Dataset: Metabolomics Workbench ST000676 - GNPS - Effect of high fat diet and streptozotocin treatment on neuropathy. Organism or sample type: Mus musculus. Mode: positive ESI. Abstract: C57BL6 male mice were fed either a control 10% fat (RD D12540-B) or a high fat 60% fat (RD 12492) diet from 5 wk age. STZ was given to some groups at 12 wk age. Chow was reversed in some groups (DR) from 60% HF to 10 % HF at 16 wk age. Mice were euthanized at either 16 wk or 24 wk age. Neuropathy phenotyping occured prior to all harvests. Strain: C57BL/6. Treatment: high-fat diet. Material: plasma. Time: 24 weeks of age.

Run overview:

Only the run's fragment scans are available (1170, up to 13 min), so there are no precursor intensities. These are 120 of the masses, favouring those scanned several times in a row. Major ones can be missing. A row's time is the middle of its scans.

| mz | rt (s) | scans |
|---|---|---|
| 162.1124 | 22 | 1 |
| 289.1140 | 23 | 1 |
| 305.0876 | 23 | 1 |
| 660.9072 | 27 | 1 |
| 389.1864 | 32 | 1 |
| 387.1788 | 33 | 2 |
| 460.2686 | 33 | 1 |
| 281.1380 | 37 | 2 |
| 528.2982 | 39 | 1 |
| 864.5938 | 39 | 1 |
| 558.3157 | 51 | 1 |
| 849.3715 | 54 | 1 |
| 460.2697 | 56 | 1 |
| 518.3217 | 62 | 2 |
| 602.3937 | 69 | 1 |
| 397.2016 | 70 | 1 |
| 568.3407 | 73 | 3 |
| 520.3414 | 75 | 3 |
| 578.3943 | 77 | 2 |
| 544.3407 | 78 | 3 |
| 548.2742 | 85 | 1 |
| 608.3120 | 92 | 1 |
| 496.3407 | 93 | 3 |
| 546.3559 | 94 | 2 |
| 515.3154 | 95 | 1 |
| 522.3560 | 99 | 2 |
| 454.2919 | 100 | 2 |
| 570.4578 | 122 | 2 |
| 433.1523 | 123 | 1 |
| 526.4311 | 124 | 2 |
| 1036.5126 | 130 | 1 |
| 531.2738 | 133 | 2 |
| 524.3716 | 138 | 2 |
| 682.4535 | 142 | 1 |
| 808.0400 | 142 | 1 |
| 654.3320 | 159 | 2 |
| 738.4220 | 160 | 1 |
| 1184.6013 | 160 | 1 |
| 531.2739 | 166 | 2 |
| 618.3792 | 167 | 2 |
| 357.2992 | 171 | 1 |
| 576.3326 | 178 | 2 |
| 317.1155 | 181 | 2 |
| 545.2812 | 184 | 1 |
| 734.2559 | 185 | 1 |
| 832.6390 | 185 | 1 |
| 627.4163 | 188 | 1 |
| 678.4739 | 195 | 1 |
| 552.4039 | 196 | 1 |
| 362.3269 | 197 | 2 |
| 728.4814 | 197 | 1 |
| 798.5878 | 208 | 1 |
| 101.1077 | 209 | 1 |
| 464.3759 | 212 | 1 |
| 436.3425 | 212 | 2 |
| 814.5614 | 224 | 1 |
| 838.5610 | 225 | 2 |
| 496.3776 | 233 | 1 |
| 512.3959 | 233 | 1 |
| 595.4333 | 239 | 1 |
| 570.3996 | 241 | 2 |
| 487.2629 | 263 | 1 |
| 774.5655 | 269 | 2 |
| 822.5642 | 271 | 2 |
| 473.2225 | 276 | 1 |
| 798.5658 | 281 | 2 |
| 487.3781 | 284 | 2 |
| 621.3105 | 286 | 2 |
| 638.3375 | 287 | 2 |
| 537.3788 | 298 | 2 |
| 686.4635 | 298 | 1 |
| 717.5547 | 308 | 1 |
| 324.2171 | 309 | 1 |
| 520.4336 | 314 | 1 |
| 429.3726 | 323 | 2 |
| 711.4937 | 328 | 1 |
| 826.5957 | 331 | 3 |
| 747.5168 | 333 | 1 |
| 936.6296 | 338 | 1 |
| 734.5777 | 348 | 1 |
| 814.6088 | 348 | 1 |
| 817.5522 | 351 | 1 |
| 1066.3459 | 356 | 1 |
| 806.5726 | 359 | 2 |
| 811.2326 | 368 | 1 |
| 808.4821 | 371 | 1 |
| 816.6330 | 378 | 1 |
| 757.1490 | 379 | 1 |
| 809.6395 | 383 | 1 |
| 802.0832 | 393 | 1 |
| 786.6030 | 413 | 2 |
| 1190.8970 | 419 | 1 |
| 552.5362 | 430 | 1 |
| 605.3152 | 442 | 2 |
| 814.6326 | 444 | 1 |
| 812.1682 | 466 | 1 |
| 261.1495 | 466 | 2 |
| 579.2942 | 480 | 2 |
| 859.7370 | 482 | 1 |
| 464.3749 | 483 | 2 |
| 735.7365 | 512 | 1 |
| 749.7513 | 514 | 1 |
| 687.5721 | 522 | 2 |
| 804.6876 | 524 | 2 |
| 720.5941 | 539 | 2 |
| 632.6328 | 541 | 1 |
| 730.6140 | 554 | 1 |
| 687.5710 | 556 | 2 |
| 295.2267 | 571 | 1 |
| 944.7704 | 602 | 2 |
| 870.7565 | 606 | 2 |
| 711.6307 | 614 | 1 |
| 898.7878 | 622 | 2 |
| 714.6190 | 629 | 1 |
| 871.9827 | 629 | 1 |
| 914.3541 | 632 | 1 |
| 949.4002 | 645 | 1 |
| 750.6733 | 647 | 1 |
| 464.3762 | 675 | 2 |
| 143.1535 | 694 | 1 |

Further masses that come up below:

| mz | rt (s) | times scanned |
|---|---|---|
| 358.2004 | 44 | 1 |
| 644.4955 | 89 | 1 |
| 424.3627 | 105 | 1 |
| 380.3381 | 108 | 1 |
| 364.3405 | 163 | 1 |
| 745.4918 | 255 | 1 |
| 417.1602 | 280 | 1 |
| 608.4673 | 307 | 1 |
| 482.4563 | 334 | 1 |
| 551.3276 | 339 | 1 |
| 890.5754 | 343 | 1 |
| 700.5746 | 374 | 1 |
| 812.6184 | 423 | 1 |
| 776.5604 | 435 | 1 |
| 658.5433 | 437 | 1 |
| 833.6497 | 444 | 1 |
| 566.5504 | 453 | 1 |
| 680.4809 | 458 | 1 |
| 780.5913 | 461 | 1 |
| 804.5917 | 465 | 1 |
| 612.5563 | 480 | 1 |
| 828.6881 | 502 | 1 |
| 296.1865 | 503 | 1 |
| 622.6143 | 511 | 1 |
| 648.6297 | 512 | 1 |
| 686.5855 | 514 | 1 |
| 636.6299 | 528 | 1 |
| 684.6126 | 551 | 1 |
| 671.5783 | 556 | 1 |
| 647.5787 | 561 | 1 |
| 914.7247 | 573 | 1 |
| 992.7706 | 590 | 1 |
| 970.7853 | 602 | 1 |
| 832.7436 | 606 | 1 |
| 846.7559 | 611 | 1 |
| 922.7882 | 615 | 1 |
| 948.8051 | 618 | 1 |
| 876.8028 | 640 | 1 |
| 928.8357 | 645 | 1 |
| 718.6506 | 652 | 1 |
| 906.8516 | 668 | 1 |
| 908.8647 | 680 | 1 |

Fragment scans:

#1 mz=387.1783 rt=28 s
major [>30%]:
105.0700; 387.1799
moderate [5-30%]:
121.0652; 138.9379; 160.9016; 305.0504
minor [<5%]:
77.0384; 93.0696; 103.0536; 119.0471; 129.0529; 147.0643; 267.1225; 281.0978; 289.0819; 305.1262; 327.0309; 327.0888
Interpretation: [M+H]+ of C22H26O6; best candidate, uncertain: Cc1ccc(C2OC3COC(c4ccc(C)cc4)OC3C(C(O)CO)O2)cc1. This scan alone may not settle the call.
Peaks:
- 105.0700 C8H9+
- 121.0652 C8H9O+
- 267.1225 C14H19O5+
- 387.1799 C22H27O6+ precursor
Structure candidates for C22H26O6 [M+H]+, most likely first:
- 0.56 Cc1ccc(C2OC3COC(c4ccc(C)cc4)OC3C(C(O)CO)O2)cc1
- 0.04 Cc1ccc(COC2OC3COC(c4ccc(C)cc4)OC3C(O)C2O)cc1
- 0.40 none of these

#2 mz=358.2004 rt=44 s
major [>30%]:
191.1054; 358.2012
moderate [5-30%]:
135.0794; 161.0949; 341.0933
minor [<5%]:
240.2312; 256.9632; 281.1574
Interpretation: Bisphenol A diglycidyl ether, C21H24O4, [M+NH4]+, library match (level 2). SMILES CC(C)(c1ccc(OCC2CO2)cc1)c1ccc(OCC2CO2)cc1. Class: Benzenoids > Benzene and substituted derivatives.
Peaks:
- 135.0794 C9H11O+
- 161.0949 C11H13O+
- 191.1054 C12H15O2+
- 358.2012 C21H28NO4+ precursor

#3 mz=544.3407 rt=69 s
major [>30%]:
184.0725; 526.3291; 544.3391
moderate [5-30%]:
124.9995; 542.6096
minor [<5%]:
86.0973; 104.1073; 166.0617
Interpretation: LPC 20:4, C28H50NO7P, [M+H]+; lysophosphatidylcholine by its class-specific fragments. The chain is known only by its carbons and double bonds.
Peaks:
- 86.0973 C5H12N+
- 124.9995 C2H6O4P+
- 184.0725 C5H15NO4P+
- 526.3291 C28H49NO6P+ (loss of H2O)
- 544.3391 C28H51NO7P+ precursor

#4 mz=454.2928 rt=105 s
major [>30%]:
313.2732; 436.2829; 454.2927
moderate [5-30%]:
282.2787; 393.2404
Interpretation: LPE 16:0, C21H44NO7P, [M+H]+; lysophosphatidylethanolamine by its class-specific fragments.
Peaks:
- 282.2787 C18H36NO+
- 313.2732 C19H37O3+
- 393.2404 C19H38O6P+ (loss of C2H7NO)
- 436.2829 C21H43NO6P+ (loss of H2O)
- 454.2927 C21H45NO7P+ precursor

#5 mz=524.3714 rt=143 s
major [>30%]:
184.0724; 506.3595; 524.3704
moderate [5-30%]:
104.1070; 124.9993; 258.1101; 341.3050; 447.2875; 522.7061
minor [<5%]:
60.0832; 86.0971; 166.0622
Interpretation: [M+H]+ of LPC 18:0, C26H54NO7P (rule-based lipid annotation).
Peaks:
- 86.0971 C5H12N+
- 104.1070 C5H14NO+
- 124.9993 C2H6O4P+
- 166.0622 C5H13NO3P+
- 184.0724 C5H15NO4P+
- 258.1101 C8H21NO6P+
- 341.3050 C21H41O3+
- 447.2875 C23H44O6P+
- 506.3595 C26H53NO6P+ (loss of H2O)
- 524.3704 C26H55NO7P+ precursor

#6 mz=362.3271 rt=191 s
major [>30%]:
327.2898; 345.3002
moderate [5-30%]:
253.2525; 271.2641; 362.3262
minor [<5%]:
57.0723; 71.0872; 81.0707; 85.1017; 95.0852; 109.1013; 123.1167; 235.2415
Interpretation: Probably MG 17:0, C20H40O4, as [M+NH4]+.
Peaks:
- 253.2525 C17H33O+
- 271.2641 C17H35O2+ (loss of C3H9NO2)
- 327.2898 C20H39O3+ (loss of H2O + NH3)
- 345.3002 C20H41O4+ (loss of NH3)
- 362.3262 C20H44NO4+ precursor

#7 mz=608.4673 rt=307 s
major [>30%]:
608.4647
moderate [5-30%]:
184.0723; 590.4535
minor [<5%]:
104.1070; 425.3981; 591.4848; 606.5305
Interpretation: Lipid: LPC 24:0 (C32H66NO7P, [M+H]+).
Peaks:
- 104.1070 C5H14NO+
- 184.0723 C5H15NO4P+
- 425.3981 C27H53O3+
- 590.4535 C32H65NO6P+ (loss of H2O)
- 608.4647 C32H67NO7P+ precursor

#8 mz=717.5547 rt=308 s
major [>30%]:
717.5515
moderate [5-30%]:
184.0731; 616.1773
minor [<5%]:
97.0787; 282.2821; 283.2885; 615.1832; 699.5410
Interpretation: Probably SM 34:2;O3, C39H77N2O7P, as [M+H]+. Another ion of the same compound would help confirm this.
Peaks:
- 184.0731 C5H15NO4P+
- 699.5410 C39H76N2O6P+ (loss of H2O)
- 717.5515 C39H78N2O7P+ precursor

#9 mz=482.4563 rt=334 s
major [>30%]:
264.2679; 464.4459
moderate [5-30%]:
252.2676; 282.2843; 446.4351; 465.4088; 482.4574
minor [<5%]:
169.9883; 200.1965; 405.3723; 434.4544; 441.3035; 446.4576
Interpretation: Tentative: Cer 18:1;O2/12:0 (C30H59NO3, [M+H]+). Double-bond positions are not determined. (ceramide).
Peaks:
- 252.2676 C17H34N+
- 264.2679 C18H34N+
- 464.4459 C30H58NO2+ (loss of H2O)
- 482.4574 C30H60NO3+ precursor

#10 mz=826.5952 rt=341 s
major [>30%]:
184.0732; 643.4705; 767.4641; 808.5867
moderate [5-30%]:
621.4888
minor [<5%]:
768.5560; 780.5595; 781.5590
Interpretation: Tentatively the lipid PC 38:4;O (C46H84NO9P, [M+H]+). Another ion of the same compound would help confirm this.
Peaks:
- 184.0732 C5H15NO4P+
- 643.4705 C36H68O7P+
- 808.5867 C46H83NO8P+ (loss of H2O)

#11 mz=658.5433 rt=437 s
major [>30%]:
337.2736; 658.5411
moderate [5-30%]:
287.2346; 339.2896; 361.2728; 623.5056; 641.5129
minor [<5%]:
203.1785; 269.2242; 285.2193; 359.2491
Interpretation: Level 3: DG 18:2_20:4 | C41H68O5 | [M+NH4]+.
Peaks:
- 203.1785 C15H23+
- 337.2736 C21H37O3+
- 339.2896 C21H39O3+
- 361.2728 C23H37O3+
- 623.5056 C41H67O4+ (loss of H2O + NH3)
- 641.5129 C41H69O5+ (loss of NH3)
- 658.5411 C41H72NO5+ precursor

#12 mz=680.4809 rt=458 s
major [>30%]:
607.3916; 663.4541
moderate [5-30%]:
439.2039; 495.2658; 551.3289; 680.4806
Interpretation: [M+NH4]+ of C42H63O4P; best candidate, uncertain: Tris(2,4-di-tert-butylphenyl)phosphate, CC(C)(C)c1ccc(OP(=O)(Oc2ccc(C(C)(C)C)cc2C(C)(C)C)Oc2ccc(C(C)(C)C)cc2C(C)(C)C)c(C(C)(C)C)c1. Likely class: Organic phosphoric acids and derivatives.
Peaks:
- 439.2039 C26H32O4P+
- 495.2658 C30H40O4P+
- 551.3289 C34H48O4P+
- 607.3916 C38H56O4P+ (loss of C4H11N)
- 663.4541 C42H64O4P+ (loss of NH3)
- 680.4806 C42H67NO4P+ precursor
Structure candidates for C42H63O4P [M+NH4]+, most likely first:
- 0.61 Tris(2,4-di-tert-butylphenyl)phosphate, CC(C)(C)c1ccc(OP(=O)(Oc2ccc(C(C)(C)C)cc2C(C)(C)C)Oc2ccc(C(C)(C)C)cc2C(C)(C)C)c(C(C)(C)C)c1
- 0.04 tris(3,5-ditert-butylphenyl) phosphate, CC(C)(C)c1cc(OP(=O)(Oc2cc(C(C)(C)C)cc(C(C)(C)C)c2)Oc2cc(C(C)(C)C)cc(C(C)(C)C)c2)cc(C(C)(C)C)c1
- 0.35 none of these

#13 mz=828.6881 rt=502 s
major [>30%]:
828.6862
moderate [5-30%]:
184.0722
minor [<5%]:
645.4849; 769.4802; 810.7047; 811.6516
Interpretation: Lipid: PC O-40:2 (C48H94NO7P, [M+H]+). Sum composition; the individual chains are not resolved.
Peaks:
- 184.0722 C5H15NO4P+
- 645.4849 C36H70O7P+
- 828.6862 C48H95NO7P+ precursor

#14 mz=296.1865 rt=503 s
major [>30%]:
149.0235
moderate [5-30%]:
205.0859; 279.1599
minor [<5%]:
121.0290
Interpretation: Likely Dibutyl phthalate, CCCCOC(=O)c1ccccc1C(=O)OCCCC or a close isomer (C16H22O4, [M+NH4]+).
Peaks:
- 149.0235 C8H5O3+
- 279.1599 C16H23O4+ (loss of NH3)
Structure candidates for C16H22O4 [M+NH4]+, most likely first:
- 0.45 Dibutyl phthalate, CCCCOC(=O)c1ccccc1C(=O)OCCCC
- 0.03 Diisobutyl phthalate, CC(C)COC(=O)c1ccccc1C(=O)OCC(C)C
- 0.52 none of these

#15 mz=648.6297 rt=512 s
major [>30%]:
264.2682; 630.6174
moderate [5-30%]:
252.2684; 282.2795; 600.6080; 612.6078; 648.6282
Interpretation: [M+H]+ of Cer 18:1;O2/24:1, C42H81NO3 (rule-based lipid annotation).
Peaks:
- 252.2684 C17H34N+
- 264.2682 C18H34N+
- 282.2795 C18H36NO+
- 600.6080 C41H78NO+ (loss of CH4O2)
- 612.6078 C42H78NO+ (loss of 2 H2O)
- 630.6174 C42H80NO2+ (loss of H2O)
- 648.6282 C42H82NO3+ precursor

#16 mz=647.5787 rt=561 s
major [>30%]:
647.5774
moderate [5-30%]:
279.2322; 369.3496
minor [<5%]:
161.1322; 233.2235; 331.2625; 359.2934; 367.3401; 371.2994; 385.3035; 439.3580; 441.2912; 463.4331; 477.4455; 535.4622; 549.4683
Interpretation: Tentatively the lipid CE 18:3 (C45H74O2, [M+H]+).
Peaks:
- 161.1322 C12H17+
- 279.2322 C18H31O2+
- 331.2625 C22H35O2+
- 359.2934 C24H39O2+
- 369.3496 C27H45+
- 439.3580 C30H47O2+
- 477.4455 C35H57+
- 549.4683 C38H61O2+ (loss of C7H14)
- 647.5774 C45H75O2+ precursor

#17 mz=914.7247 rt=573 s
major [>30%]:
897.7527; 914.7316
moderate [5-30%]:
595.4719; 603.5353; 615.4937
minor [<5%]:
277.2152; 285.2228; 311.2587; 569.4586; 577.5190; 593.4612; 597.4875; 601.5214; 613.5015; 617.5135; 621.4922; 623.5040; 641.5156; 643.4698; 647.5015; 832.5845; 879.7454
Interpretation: Level 3: TG 56:11 | C59H92O6 | [M+NH4]+.
Peaks:
- 277.2152 C18H29O2+
- 577.5190 C37H69O4+
- 595.4719 C39H63O4+
- 597.4875 C39H65O4+
- 603.5353 C39H71O4+
- 617.5135 C39H69O5+
- 623.5040 C41H67O4+
- 914.7316 C59H96NO6+ precursor

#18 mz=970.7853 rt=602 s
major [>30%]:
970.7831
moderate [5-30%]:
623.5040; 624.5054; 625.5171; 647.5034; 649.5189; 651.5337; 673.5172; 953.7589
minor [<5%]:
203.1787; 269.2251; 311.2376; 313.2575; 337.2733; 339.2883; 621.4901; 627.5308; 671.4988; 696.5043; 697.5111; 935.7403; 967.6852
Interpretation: Level 3: TG 60:11 | C63H100O6 | [M+NH4]+.
Peaks:
- 311.2376 C22H31O+
- 337.2733 C21H37O3+
- 623.5040 C41H67O4+
- 625.5171 C41H69O4+
- 627.5308 C41H71O4+
- 647.5034 C43H67O4+
- 649.5189 C43H69O4+
- 651.5337 C43H71O4+
- 671.4988 C45H67O4+
- 673.5172 C45H69O4+
- 953.7589 C63H101O6+ (loss of NH3)
- 970.7831 C63H104NO6+ precursor

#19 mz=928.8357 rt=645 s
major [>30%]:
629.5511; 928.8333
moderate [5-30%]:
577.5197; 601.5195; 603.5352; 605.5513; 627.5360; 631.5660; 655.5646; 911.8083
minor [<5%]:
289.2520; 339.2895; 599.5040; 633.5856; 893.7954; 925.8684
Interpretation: [M+NH4]+ of TG 56:4, C59H106O6 (rule-based lipid annotation).
Peaks:
- 339.2895 C21H39O3+
- 577.5197 C37H69O4+
- 599.5040 C39H67O4+
- 601.5195 C39H69O4+
- 603.5352 C39H71O4+
- 605.5513 C39H73O4+
- 627.5360 C41H71O4+
- 629.5511 C41H73O4+
- 631.5660 C41H75O4+
- 655.5646 C43H75O4+
- 893.7954 C59H105O5+ (loss of H2O + NH3)
- 911.8083 C59H107O6+ (loss of NH3)
- 928.8333 C59H110NO6+ precursor

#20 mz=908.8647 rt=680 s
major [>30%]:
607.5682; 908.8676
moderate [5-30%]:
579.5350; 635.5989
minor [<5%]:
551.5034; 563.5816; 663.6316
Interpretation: Level 3: TG 54:0 | C57H110O6 | [M+NH4]+. Sum composition; the individual chains are not resolved.
Peaks:
- 551.5034 C35H67O4+
- 579.5350 C37H71O4+
- 607.5682 C39H75O4+
- 635.5989 C41H79O4+
- 908.8676 C57H114NO6+ precursor

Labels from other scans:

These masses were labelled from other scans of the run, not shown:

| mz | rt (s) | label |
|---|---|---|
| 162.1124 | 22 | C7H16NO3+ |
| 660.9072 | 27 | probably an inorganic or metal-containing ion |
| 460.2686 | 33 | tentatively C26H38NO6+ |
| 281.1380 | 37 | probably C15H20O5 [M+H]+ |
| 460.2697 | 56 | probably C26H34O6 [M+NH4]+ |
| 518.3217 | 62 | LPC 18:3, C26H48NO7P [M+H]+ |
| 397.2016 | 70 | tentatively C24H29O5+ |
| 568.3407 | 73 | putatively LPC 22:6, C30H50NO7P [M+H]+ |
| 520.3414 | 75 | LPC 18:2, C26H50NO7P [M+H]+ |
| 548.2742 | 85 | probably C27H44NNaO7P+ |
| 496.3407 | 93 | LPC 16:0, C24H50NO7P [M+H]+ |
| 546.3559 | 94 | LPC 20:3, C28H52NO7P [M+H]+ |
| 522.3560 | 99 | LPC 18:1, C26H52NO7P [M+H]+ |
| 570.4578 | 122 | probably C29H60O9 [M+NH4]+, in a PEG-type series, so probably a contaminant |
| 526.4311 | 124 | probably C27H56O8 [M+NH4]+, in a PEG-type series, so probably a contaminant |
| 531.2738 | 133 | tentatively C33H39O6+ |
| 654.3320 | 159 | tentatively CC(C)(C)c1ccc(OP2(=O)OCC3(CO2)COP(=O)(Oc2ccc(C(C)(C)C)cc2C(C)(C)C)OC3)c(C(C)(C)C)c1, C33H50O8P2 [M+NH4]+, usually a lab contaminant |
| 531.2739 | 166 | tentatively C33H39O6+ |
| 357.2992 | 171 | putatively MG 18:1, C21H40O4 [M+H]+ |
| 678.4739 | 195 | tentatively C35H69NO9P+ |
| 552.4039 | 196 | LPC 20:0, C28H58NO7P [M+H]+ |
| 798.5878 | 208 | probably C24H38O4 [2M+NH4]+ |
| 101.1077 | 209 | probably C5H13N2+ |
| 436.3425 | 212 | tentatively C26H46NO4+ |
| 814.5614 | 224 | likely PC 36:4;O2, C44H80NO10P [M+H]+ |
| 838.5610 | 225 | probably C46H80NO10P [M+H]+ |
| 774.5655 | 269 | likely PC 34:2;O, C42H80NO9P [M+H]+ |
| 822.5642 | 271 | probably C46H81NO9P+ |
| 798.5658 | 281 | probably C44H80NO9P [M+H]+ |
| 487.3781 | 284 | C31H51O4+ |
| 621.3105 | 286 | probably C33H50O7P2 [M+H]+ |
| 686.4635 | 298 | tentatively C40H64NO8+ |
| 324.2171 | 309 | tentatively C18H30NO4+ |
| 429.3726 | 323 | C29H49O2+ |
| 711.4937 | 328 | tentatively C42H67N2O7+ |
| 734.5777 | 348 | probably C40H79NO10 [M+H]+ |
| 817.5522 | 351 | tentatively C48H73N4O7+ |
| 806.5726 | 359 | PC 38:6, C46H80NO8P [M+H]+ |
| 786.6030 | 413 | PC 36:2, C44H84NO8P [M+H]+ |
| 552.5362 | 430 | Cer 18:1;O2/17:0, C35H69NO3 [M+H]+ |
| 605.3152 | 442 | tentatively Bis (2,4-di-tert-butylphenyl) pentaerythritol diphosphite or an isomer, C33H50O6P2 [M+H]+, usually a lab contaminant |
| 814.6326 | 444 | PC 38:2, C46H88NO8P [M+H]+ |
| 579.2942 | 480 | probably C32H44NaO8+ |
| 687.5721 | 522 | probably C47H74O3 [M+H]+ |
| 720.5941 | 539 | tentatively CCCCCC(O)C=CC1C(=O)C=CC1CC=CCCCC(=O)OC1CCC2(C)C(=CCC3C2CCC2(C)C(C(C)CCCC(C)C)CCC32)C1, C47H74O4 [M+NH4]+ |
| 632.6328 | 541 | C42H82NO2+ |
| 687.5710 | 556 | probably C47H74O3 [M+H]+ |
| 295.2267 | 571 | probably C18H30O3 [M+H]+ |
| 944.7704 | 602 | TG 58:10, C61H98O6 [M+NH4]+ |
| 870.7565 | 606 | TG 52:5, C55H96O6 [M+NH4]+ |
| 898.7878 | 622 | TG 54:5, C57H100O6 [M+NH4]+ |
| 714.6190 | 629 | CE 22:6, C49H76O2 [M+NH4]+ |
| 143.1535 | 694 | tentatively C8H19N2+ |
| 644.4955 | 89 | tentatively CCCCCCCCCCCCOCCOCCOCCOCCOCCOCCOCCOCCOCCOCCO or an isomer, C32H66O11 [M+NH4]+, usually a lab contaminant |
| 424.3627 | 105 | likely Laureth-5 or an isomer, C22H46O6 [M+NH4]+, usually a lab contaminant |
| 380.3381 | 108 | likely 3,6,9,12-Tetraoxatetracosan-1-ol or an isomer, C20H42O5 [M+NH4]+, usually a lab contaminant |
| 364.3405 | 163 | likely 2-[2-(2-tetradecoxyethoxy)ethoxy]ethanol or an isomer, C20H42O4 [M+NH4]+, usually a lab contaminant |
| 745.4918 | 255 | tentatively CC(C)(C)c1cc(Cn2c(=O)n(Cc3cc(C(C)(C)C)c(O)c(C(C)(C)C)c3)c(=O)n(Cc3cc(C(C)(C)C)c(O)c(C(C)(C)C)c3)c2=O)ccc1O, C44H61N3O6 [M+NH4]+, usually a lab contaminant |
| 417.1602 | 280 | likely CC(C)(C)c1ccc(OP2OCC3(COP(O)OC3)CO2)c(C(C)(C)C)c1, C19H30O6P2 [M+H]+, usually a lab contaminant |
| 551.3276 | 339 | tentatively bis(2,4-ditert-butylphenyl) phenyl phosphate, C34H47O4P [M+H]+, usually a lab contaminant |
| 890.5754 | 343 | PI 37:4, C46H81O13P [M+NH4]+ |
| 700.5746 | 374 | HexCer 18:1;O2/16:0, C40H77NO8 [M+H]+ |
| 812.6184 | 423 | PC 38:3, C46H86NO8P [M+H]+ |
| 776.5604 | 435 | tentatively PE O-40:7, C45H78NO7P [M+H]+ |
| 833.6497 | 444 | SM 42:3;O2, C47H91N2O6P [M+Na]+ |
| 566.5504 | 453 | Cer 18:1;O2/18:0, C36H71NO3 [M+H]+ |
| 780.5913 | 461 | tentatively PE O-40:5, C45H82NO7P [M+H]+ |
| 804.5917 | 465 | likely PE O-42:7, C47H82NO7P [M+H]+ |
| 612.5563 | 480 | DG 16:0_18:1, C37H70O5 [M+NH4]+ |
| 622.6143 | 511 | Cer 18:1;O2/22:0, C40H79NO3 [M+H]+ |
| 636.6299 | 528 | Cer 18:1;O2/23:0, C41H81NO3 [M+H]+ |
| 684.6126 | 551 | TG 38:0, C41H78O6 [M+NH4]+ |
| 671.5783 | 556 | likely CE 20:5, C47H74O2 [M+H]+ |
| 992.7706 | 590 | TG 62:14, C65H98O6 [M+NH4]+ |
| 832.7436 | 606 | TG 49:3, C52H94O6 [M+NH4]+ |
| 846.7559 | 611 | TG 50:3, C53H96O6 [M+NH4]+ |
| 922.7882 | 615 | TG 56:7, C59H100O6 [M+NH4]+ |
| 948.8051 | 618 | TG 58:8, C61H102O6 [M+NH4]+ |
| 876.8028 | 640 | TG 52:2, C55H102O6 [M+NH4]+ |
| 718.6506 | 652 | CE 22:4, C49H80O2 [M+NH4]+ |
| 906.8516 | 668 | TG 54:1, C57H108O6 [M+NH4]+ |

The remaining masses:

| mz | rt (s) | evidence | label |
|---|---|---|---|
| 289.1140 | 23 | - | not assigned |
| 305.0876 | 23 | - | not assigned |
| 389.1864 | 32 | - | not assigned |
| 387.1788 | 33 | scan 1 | tentatively Cc1ccc(C2OC3COC(c4ccc(C)cc4)OC3C(C(O)CO)O2)cc1, C22H26O6 [M+H]+ |
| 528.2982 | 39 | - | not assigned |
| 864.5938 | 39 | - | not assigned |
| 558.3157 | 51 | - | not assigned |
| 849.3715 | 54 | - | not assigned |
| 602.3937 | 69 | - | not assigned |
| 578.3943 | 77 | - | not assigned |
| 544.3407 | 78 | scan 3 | LPC 20:4, C28H50NO7P [M+H]+ |
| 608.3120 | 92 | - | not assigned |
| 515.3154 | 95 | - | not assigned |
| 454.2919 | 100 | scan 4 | LPE 16:0, C21H44NO7P [M+H]+ |
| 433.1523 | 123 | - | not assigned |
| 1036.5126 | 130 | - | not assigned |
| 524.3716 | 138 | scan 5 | LPC 18:0, C26H54NO7P [M+H]+ |
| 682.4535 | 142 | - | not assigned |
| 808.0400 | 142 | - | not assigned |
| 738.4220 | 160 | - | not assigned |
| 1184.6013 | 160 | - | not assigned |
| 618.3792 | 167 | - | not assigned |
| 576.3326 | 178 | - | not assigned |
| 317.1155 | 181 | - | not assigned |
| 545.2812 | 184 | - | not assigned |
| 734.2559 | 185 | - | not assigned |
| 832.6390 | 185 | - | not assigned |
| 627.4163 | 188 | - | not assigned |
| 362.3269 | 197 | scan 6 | likely MG 17:0, C20H40O4 [M+NH4]+ |
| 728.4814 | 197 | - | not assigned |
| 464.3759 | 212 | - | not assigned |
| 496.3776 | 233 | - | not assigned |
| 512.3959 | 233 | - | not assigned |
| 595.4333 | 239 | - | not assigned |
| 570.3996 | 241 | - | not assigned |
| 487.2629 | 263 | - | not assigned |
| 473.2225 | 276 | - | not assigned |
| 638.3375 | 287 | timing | probably [M+NH4]+ of the molecule that gives 621.3105 (C33H50O7P2) |
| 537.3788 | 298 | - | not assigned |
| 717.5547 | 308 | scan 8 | likely SM 34:2;O3, C39H77N2O7P [M+H]+ |
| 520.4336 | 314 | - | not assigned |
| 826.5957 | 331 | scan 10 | tentatively PC 38:4;O, C46H84NO9P [M+H]+ |
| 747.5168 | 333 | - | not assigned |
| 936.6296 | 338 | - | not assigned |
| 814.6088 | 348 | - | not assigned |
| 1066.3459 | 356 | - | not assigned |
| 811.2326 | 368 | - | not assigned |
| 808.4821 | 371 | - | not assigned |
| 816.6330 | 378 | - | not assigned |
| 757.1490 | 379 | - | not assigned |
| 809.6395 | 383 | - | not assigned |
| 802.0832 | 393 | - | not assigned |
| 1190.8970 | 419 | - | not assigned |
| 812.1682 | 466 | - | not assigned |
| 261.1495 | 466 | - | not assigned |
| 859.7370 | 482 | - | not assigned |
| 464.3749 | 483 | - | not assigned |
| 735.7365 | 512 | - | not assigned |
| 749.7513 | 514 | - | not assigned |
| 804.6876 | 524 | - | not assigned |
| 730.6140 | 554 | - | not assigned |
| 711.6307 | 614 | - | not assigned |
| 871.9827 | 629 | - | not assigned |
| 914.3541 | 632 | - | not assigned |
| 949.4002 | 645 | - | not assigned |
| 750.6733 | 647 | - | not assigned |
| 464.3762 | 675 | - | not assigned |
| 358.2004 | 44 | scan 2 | putatively Bisphenol A diglycidyl ether, C21H24O4 [M+NH4]+, usually a lab contaminant |
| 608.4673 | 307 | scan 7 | LPC 24:0, C32H66NO7P [M+H]+ |
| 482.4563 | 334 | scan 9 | tentatively Cer 18:1;O2/12:0 or an isomer, C30H59NO3 [M+H]+ |
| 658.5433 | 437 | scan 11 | DG 18:2_20:4, C41H68O5 [M+NH4]+ |
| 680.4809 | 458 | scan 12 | tentatively Tris(2,4-di-tert-butylphenyl)phosphate, C42H63O4P [M+NH4]+, usually a lab contaminant |
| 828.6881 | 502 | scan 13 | PC O-40:2, C48H94NO7P [M+H]+ |
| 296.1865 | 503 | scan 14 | likely Dibutyl phthalate or an isomer, C16H22O4 [M+NH4]+, usually a lab contaminant |
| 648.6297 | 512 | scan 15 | Cer 18:1;O2/24:1, C42H81NO3 [M+H]+ |
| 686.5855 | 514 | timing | probably [M+K]+ of the molecule that gives 648.6297 (Cer 18:1;O2/24:1) |
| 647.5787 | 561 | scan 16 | tentatively CE 18:3, C45H74O2 [M+H]+ |
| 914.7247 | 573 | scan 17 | TG 56:11, C59H92O6 [M+NH4]+ |
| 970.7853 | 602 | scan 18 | TG 60:11, C63H100O6 [M+NH4]+ |
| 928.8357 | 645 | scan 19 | TG 56:4, C59H106O6 [M+NH4]+ |
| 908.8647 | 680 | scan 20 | TG 54:0, C57H110O6 [M+NH4]+ |

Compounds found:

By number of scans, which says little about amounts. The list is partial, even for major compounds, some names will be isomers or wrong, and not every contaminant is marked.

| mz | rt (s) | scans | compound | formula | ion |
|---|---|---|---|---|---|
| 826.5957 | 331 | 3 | tentatively PC 38:4;O | C46H84NO9P | [M+H]+ |
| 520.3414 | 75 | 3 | LPC 18:2 | C26H50NO7P | [M+H]+ |
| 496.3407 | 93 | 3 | LPC 16:0 | C24H50NO7P | [M+H]+ |
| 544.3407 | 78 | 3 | LPC 20:4 | C28H50NO7P | [M+H]+ |
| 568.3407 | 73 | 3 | putatively LPC 22:6 | C30H50NO7P | [M+H]+ |
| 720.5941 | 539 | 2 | tentatively CCCCCC(O)C=CC1C(=O)C=CC1CC=CCCCC(=O)OC1CCC2(C)C(=CCC3C2CCC2(C)C(C(C)CCCC(C)C)CCC32)C1 | C47H74O4 | [M+NH4]+ |
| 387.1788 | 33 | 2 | tentatively Cc1ccc(C2OC3COC(c4ccc(C)cc4)OC3C(C(O)CO)O2)cc1 | C22H26O6 | [M+H]+ |
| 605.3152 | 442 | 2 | tentatively Bis (2,4-di-tert-butylphenyl) pentaerythritol diphosphite or an isomer, usually a lab contaminant | C33H50O6P2 | [M+H]+ |
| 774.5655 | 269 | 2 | likely PC 34:2;O | C42H80NO9P | [M+H]+ |
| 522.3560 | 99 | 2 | LPC 18:1 | C26H52NO7P | [M+H]+ |
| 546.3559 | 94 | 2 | LPC 20:3 | C28H52NO7P | [M+H]+ |
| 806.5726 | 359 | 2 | PC 38:6 | C46H80NO8P | [M+H]+ |
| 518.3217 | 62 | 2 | LPC 18:3 | C26H48NO7P | [M+H]+ |
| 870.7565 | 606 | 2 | TG 52:5 | C55H96O6 | [M+NH4]+ |
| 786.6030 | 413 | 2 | PC 36:2 | C44H84NO8P | [M+H]+ |
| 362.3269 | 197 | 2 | likely MG 17:0 | C20H40O4 | [M+NH4]+ |
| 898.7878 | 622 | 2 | TG 54:5 | C57H100O6 | [M+NH4]+ |
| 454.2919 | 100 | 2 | LPE 16:0 | C21H44NO7P | [M+H]+ |
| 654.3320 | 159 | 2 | tentatively CC(C)(C)c1ccc(OP2(=O)OCC3(CO2)COP(=O)(Oc2ccc(C(C)(C)C)cc2C(C)(C)C)OC3)c(C(C)(C)C)c1, usually a lab contaminant | C33H50O8P2 | [M+NH4]+ |
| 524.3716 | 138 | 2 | LPC 18:0 | C26H54NO7P | [M+H]+ |
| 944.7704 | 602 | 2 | TG 58:10 | C61H98O6 | [M+NH4]+ |
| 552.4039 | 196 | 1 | LPC 20:0 | C28H58NO7P | [M+H]+ |
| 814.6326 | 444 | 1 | PC 38:2 | C46H88NO8P | [M+H]+ |
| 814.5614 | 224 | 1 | likely PC 36:4;O2 | C44H80NO10P | [M+H]+ |
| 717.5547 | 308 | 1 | likely SM 34:2;O3 | C39H77N2O7P | [M+H]+ |
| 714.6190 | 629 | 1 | CE 22:6 | C49H76O2 | [M+NH4]+ |
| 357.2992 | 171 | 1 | putatively MG 18:1 | C21H40O4 | [M+H]+ |
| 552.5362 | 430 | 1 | Cer 18:1;O2/17:0 | C35H69NO3 | [M+H]+ |
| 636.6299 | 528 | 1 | Cer 18:1;O2/23:0 | C41H81NO3 | [M+H]+ |
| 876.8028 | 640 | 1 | TG 52:2 | C55H102O6 | [M+NH4]+ |
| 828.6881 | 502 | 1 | PC O-40:2 | C48H94NO7P | [M+H]+ |
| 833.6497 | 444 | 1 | SM 42:3;O2 | C47H91N2O6P | [M+Na]+ |
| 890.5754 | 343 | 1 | PI 37:4 | C46H81O13P | [M+NH4]+ |
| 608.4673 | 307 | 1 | LPC 24:0 | C32H66NO7P | [M+H]+ |
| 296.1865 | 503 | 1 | likely Dibutyl phthalate or an isomer, usually a lab contaminant | C16H22O4 | [M+NH4]+ |
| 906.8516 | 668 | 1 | TG 54:1 | C57H108O6 | [M+NH4]+ |
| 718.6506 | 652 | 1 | CE 22:4 | C49H80O2 | [M+NH4]+ |
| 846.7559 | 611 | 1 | TG 50:3 | C53H96O6 | [M+NH4]+ |
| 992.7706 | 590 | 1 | TG 62:14 | C65H98O6 | [M+NH4]+ |
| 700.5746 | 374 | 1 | HexCer 18:1;O2/16:0 | C40H77NO8 | [M+H]+ |
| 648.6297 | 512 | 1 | Cer 18:1;O2/24:1 | C42H81NO3 | [M+H]+ |
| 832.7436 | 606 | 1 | TG 49:3 | C52H94O6 | [M+NH4]+ |
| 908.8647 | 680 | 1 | TG 54:0 | C57H110O6 | [M+NH4]+ |
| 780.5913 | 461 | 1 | tentatively PE O-40:5 | C45H82NO7P | [M+H]+ |
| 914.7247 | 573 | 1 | TG 56:11 | C59H92O6 | [M+NH4]+ |
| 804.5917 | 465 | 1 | likely PE O-42:7 | C47H82NO7P | [M+H]+ |
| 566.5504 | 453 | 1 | Cer 18:1;O2/18:0 | C36H71NO3 | [M+H]+ |
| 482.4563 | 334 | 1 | tentatively Cer 18:1;O2/12:0 or an isomer | C30H59NO3 | [M+H]+ |
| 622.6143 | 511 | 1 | Cer 18:1;O2/22:0 | C40H79NO3 | [M+H]+ |
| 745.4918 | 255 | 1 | tentatively CC(C)(C)c1cc(Cn2c(=O)n(Cc3cc(C(C)(C)C)c(O)c(C(C)(C)C)c3)c(=O)n(Cc3cc(C(C)(C)C)c(O)c(C(C)(C)C)c3)c2=O)ccc1O, usually a lab contaminant | C44H61N3O6 | [M+NH4]+ |
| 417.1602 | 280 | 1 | likely CC(C)(C)c1ccc(OP2OCC3(COP(O)OC3)CO2)c(C(C)(C)C)c1, usually a lab contaminant | C19H30O6P2 | [M+H]+ |
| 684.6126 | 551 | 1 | TG 38:0 | C41H78O6 | [M+NH4]+ |
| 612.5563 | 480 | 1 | DG 16:0_18:1 | C37H70O5 | [M+NH4]+ |
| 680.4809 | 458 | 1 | tentatively Tris(2,4-di-tert-butylphenyl)phosphate, usually a lab contaminant | C42H63O4P | [M+NH4]+ |
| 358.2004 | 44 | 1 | putatively Bisphenol A diglycidyl ether, usually a lab contaminant | C21H24O4 | [M+NH4]+ |
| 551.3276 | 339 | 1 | tentatively bis(2,4-ditert-butylphenyl) phenyl phosphate, usually a lab contaminant | C34H47O4P | [M+H]+ |
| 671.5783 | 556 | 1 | likely CE 20:5 | C47H74O2 | [M+H]+ |
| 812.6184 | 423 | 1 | PC 38:3 | C46H86NO8P | [M+H]+ |
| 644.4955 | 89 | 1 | tentatively CCCCCCCCCCCCOCCOCCOCCOCCOCCOCCOCCOCCOCCOCCO or an isomer, usually a lab contaminant | C32H66O11 | [M+NH4]+ |
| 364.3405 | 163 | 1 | likely 2-[2-(2-tetradecoxyethoxy)ethoxy]ethanol or an isomer, usually a lab contaminant | C20H42O4 | [M+NH4]+ |
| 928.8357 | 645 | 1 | TG 56:4 | C59H106O6 | [M+NH4]+ |
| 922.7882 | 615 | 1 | TG 56:7 | C59H100O6 | [M+NH4]+ |
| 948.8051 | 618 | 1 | TG 58:8 | C61H102O6 | [M+NH4]+ |
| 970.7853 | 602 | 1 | TG 60:11 | C63H100O6 | [M+NH4]+ |
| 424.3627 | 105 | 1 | likely Laureth-5 or an isomer, usually a lab contaminant | C22H46O6 | [M+NH4]+ |
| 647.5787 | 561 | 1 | tentatively CE 18:3 | C45H74O2 | [M+H]+ |
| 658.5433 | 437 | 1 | DG 18:2_20:4 | C41H68O5 | [M+NH4]+ |
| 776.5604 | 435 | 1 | tentatively PE O-40:7 | C45H78NO7P | [M+H]+ |
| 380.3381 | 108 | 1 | likely 3,6,9,12-Tetraoxatetracosan-1-ol or an isomer, usually a lab contaminant | C20H42O5 | [M+NH4]+ |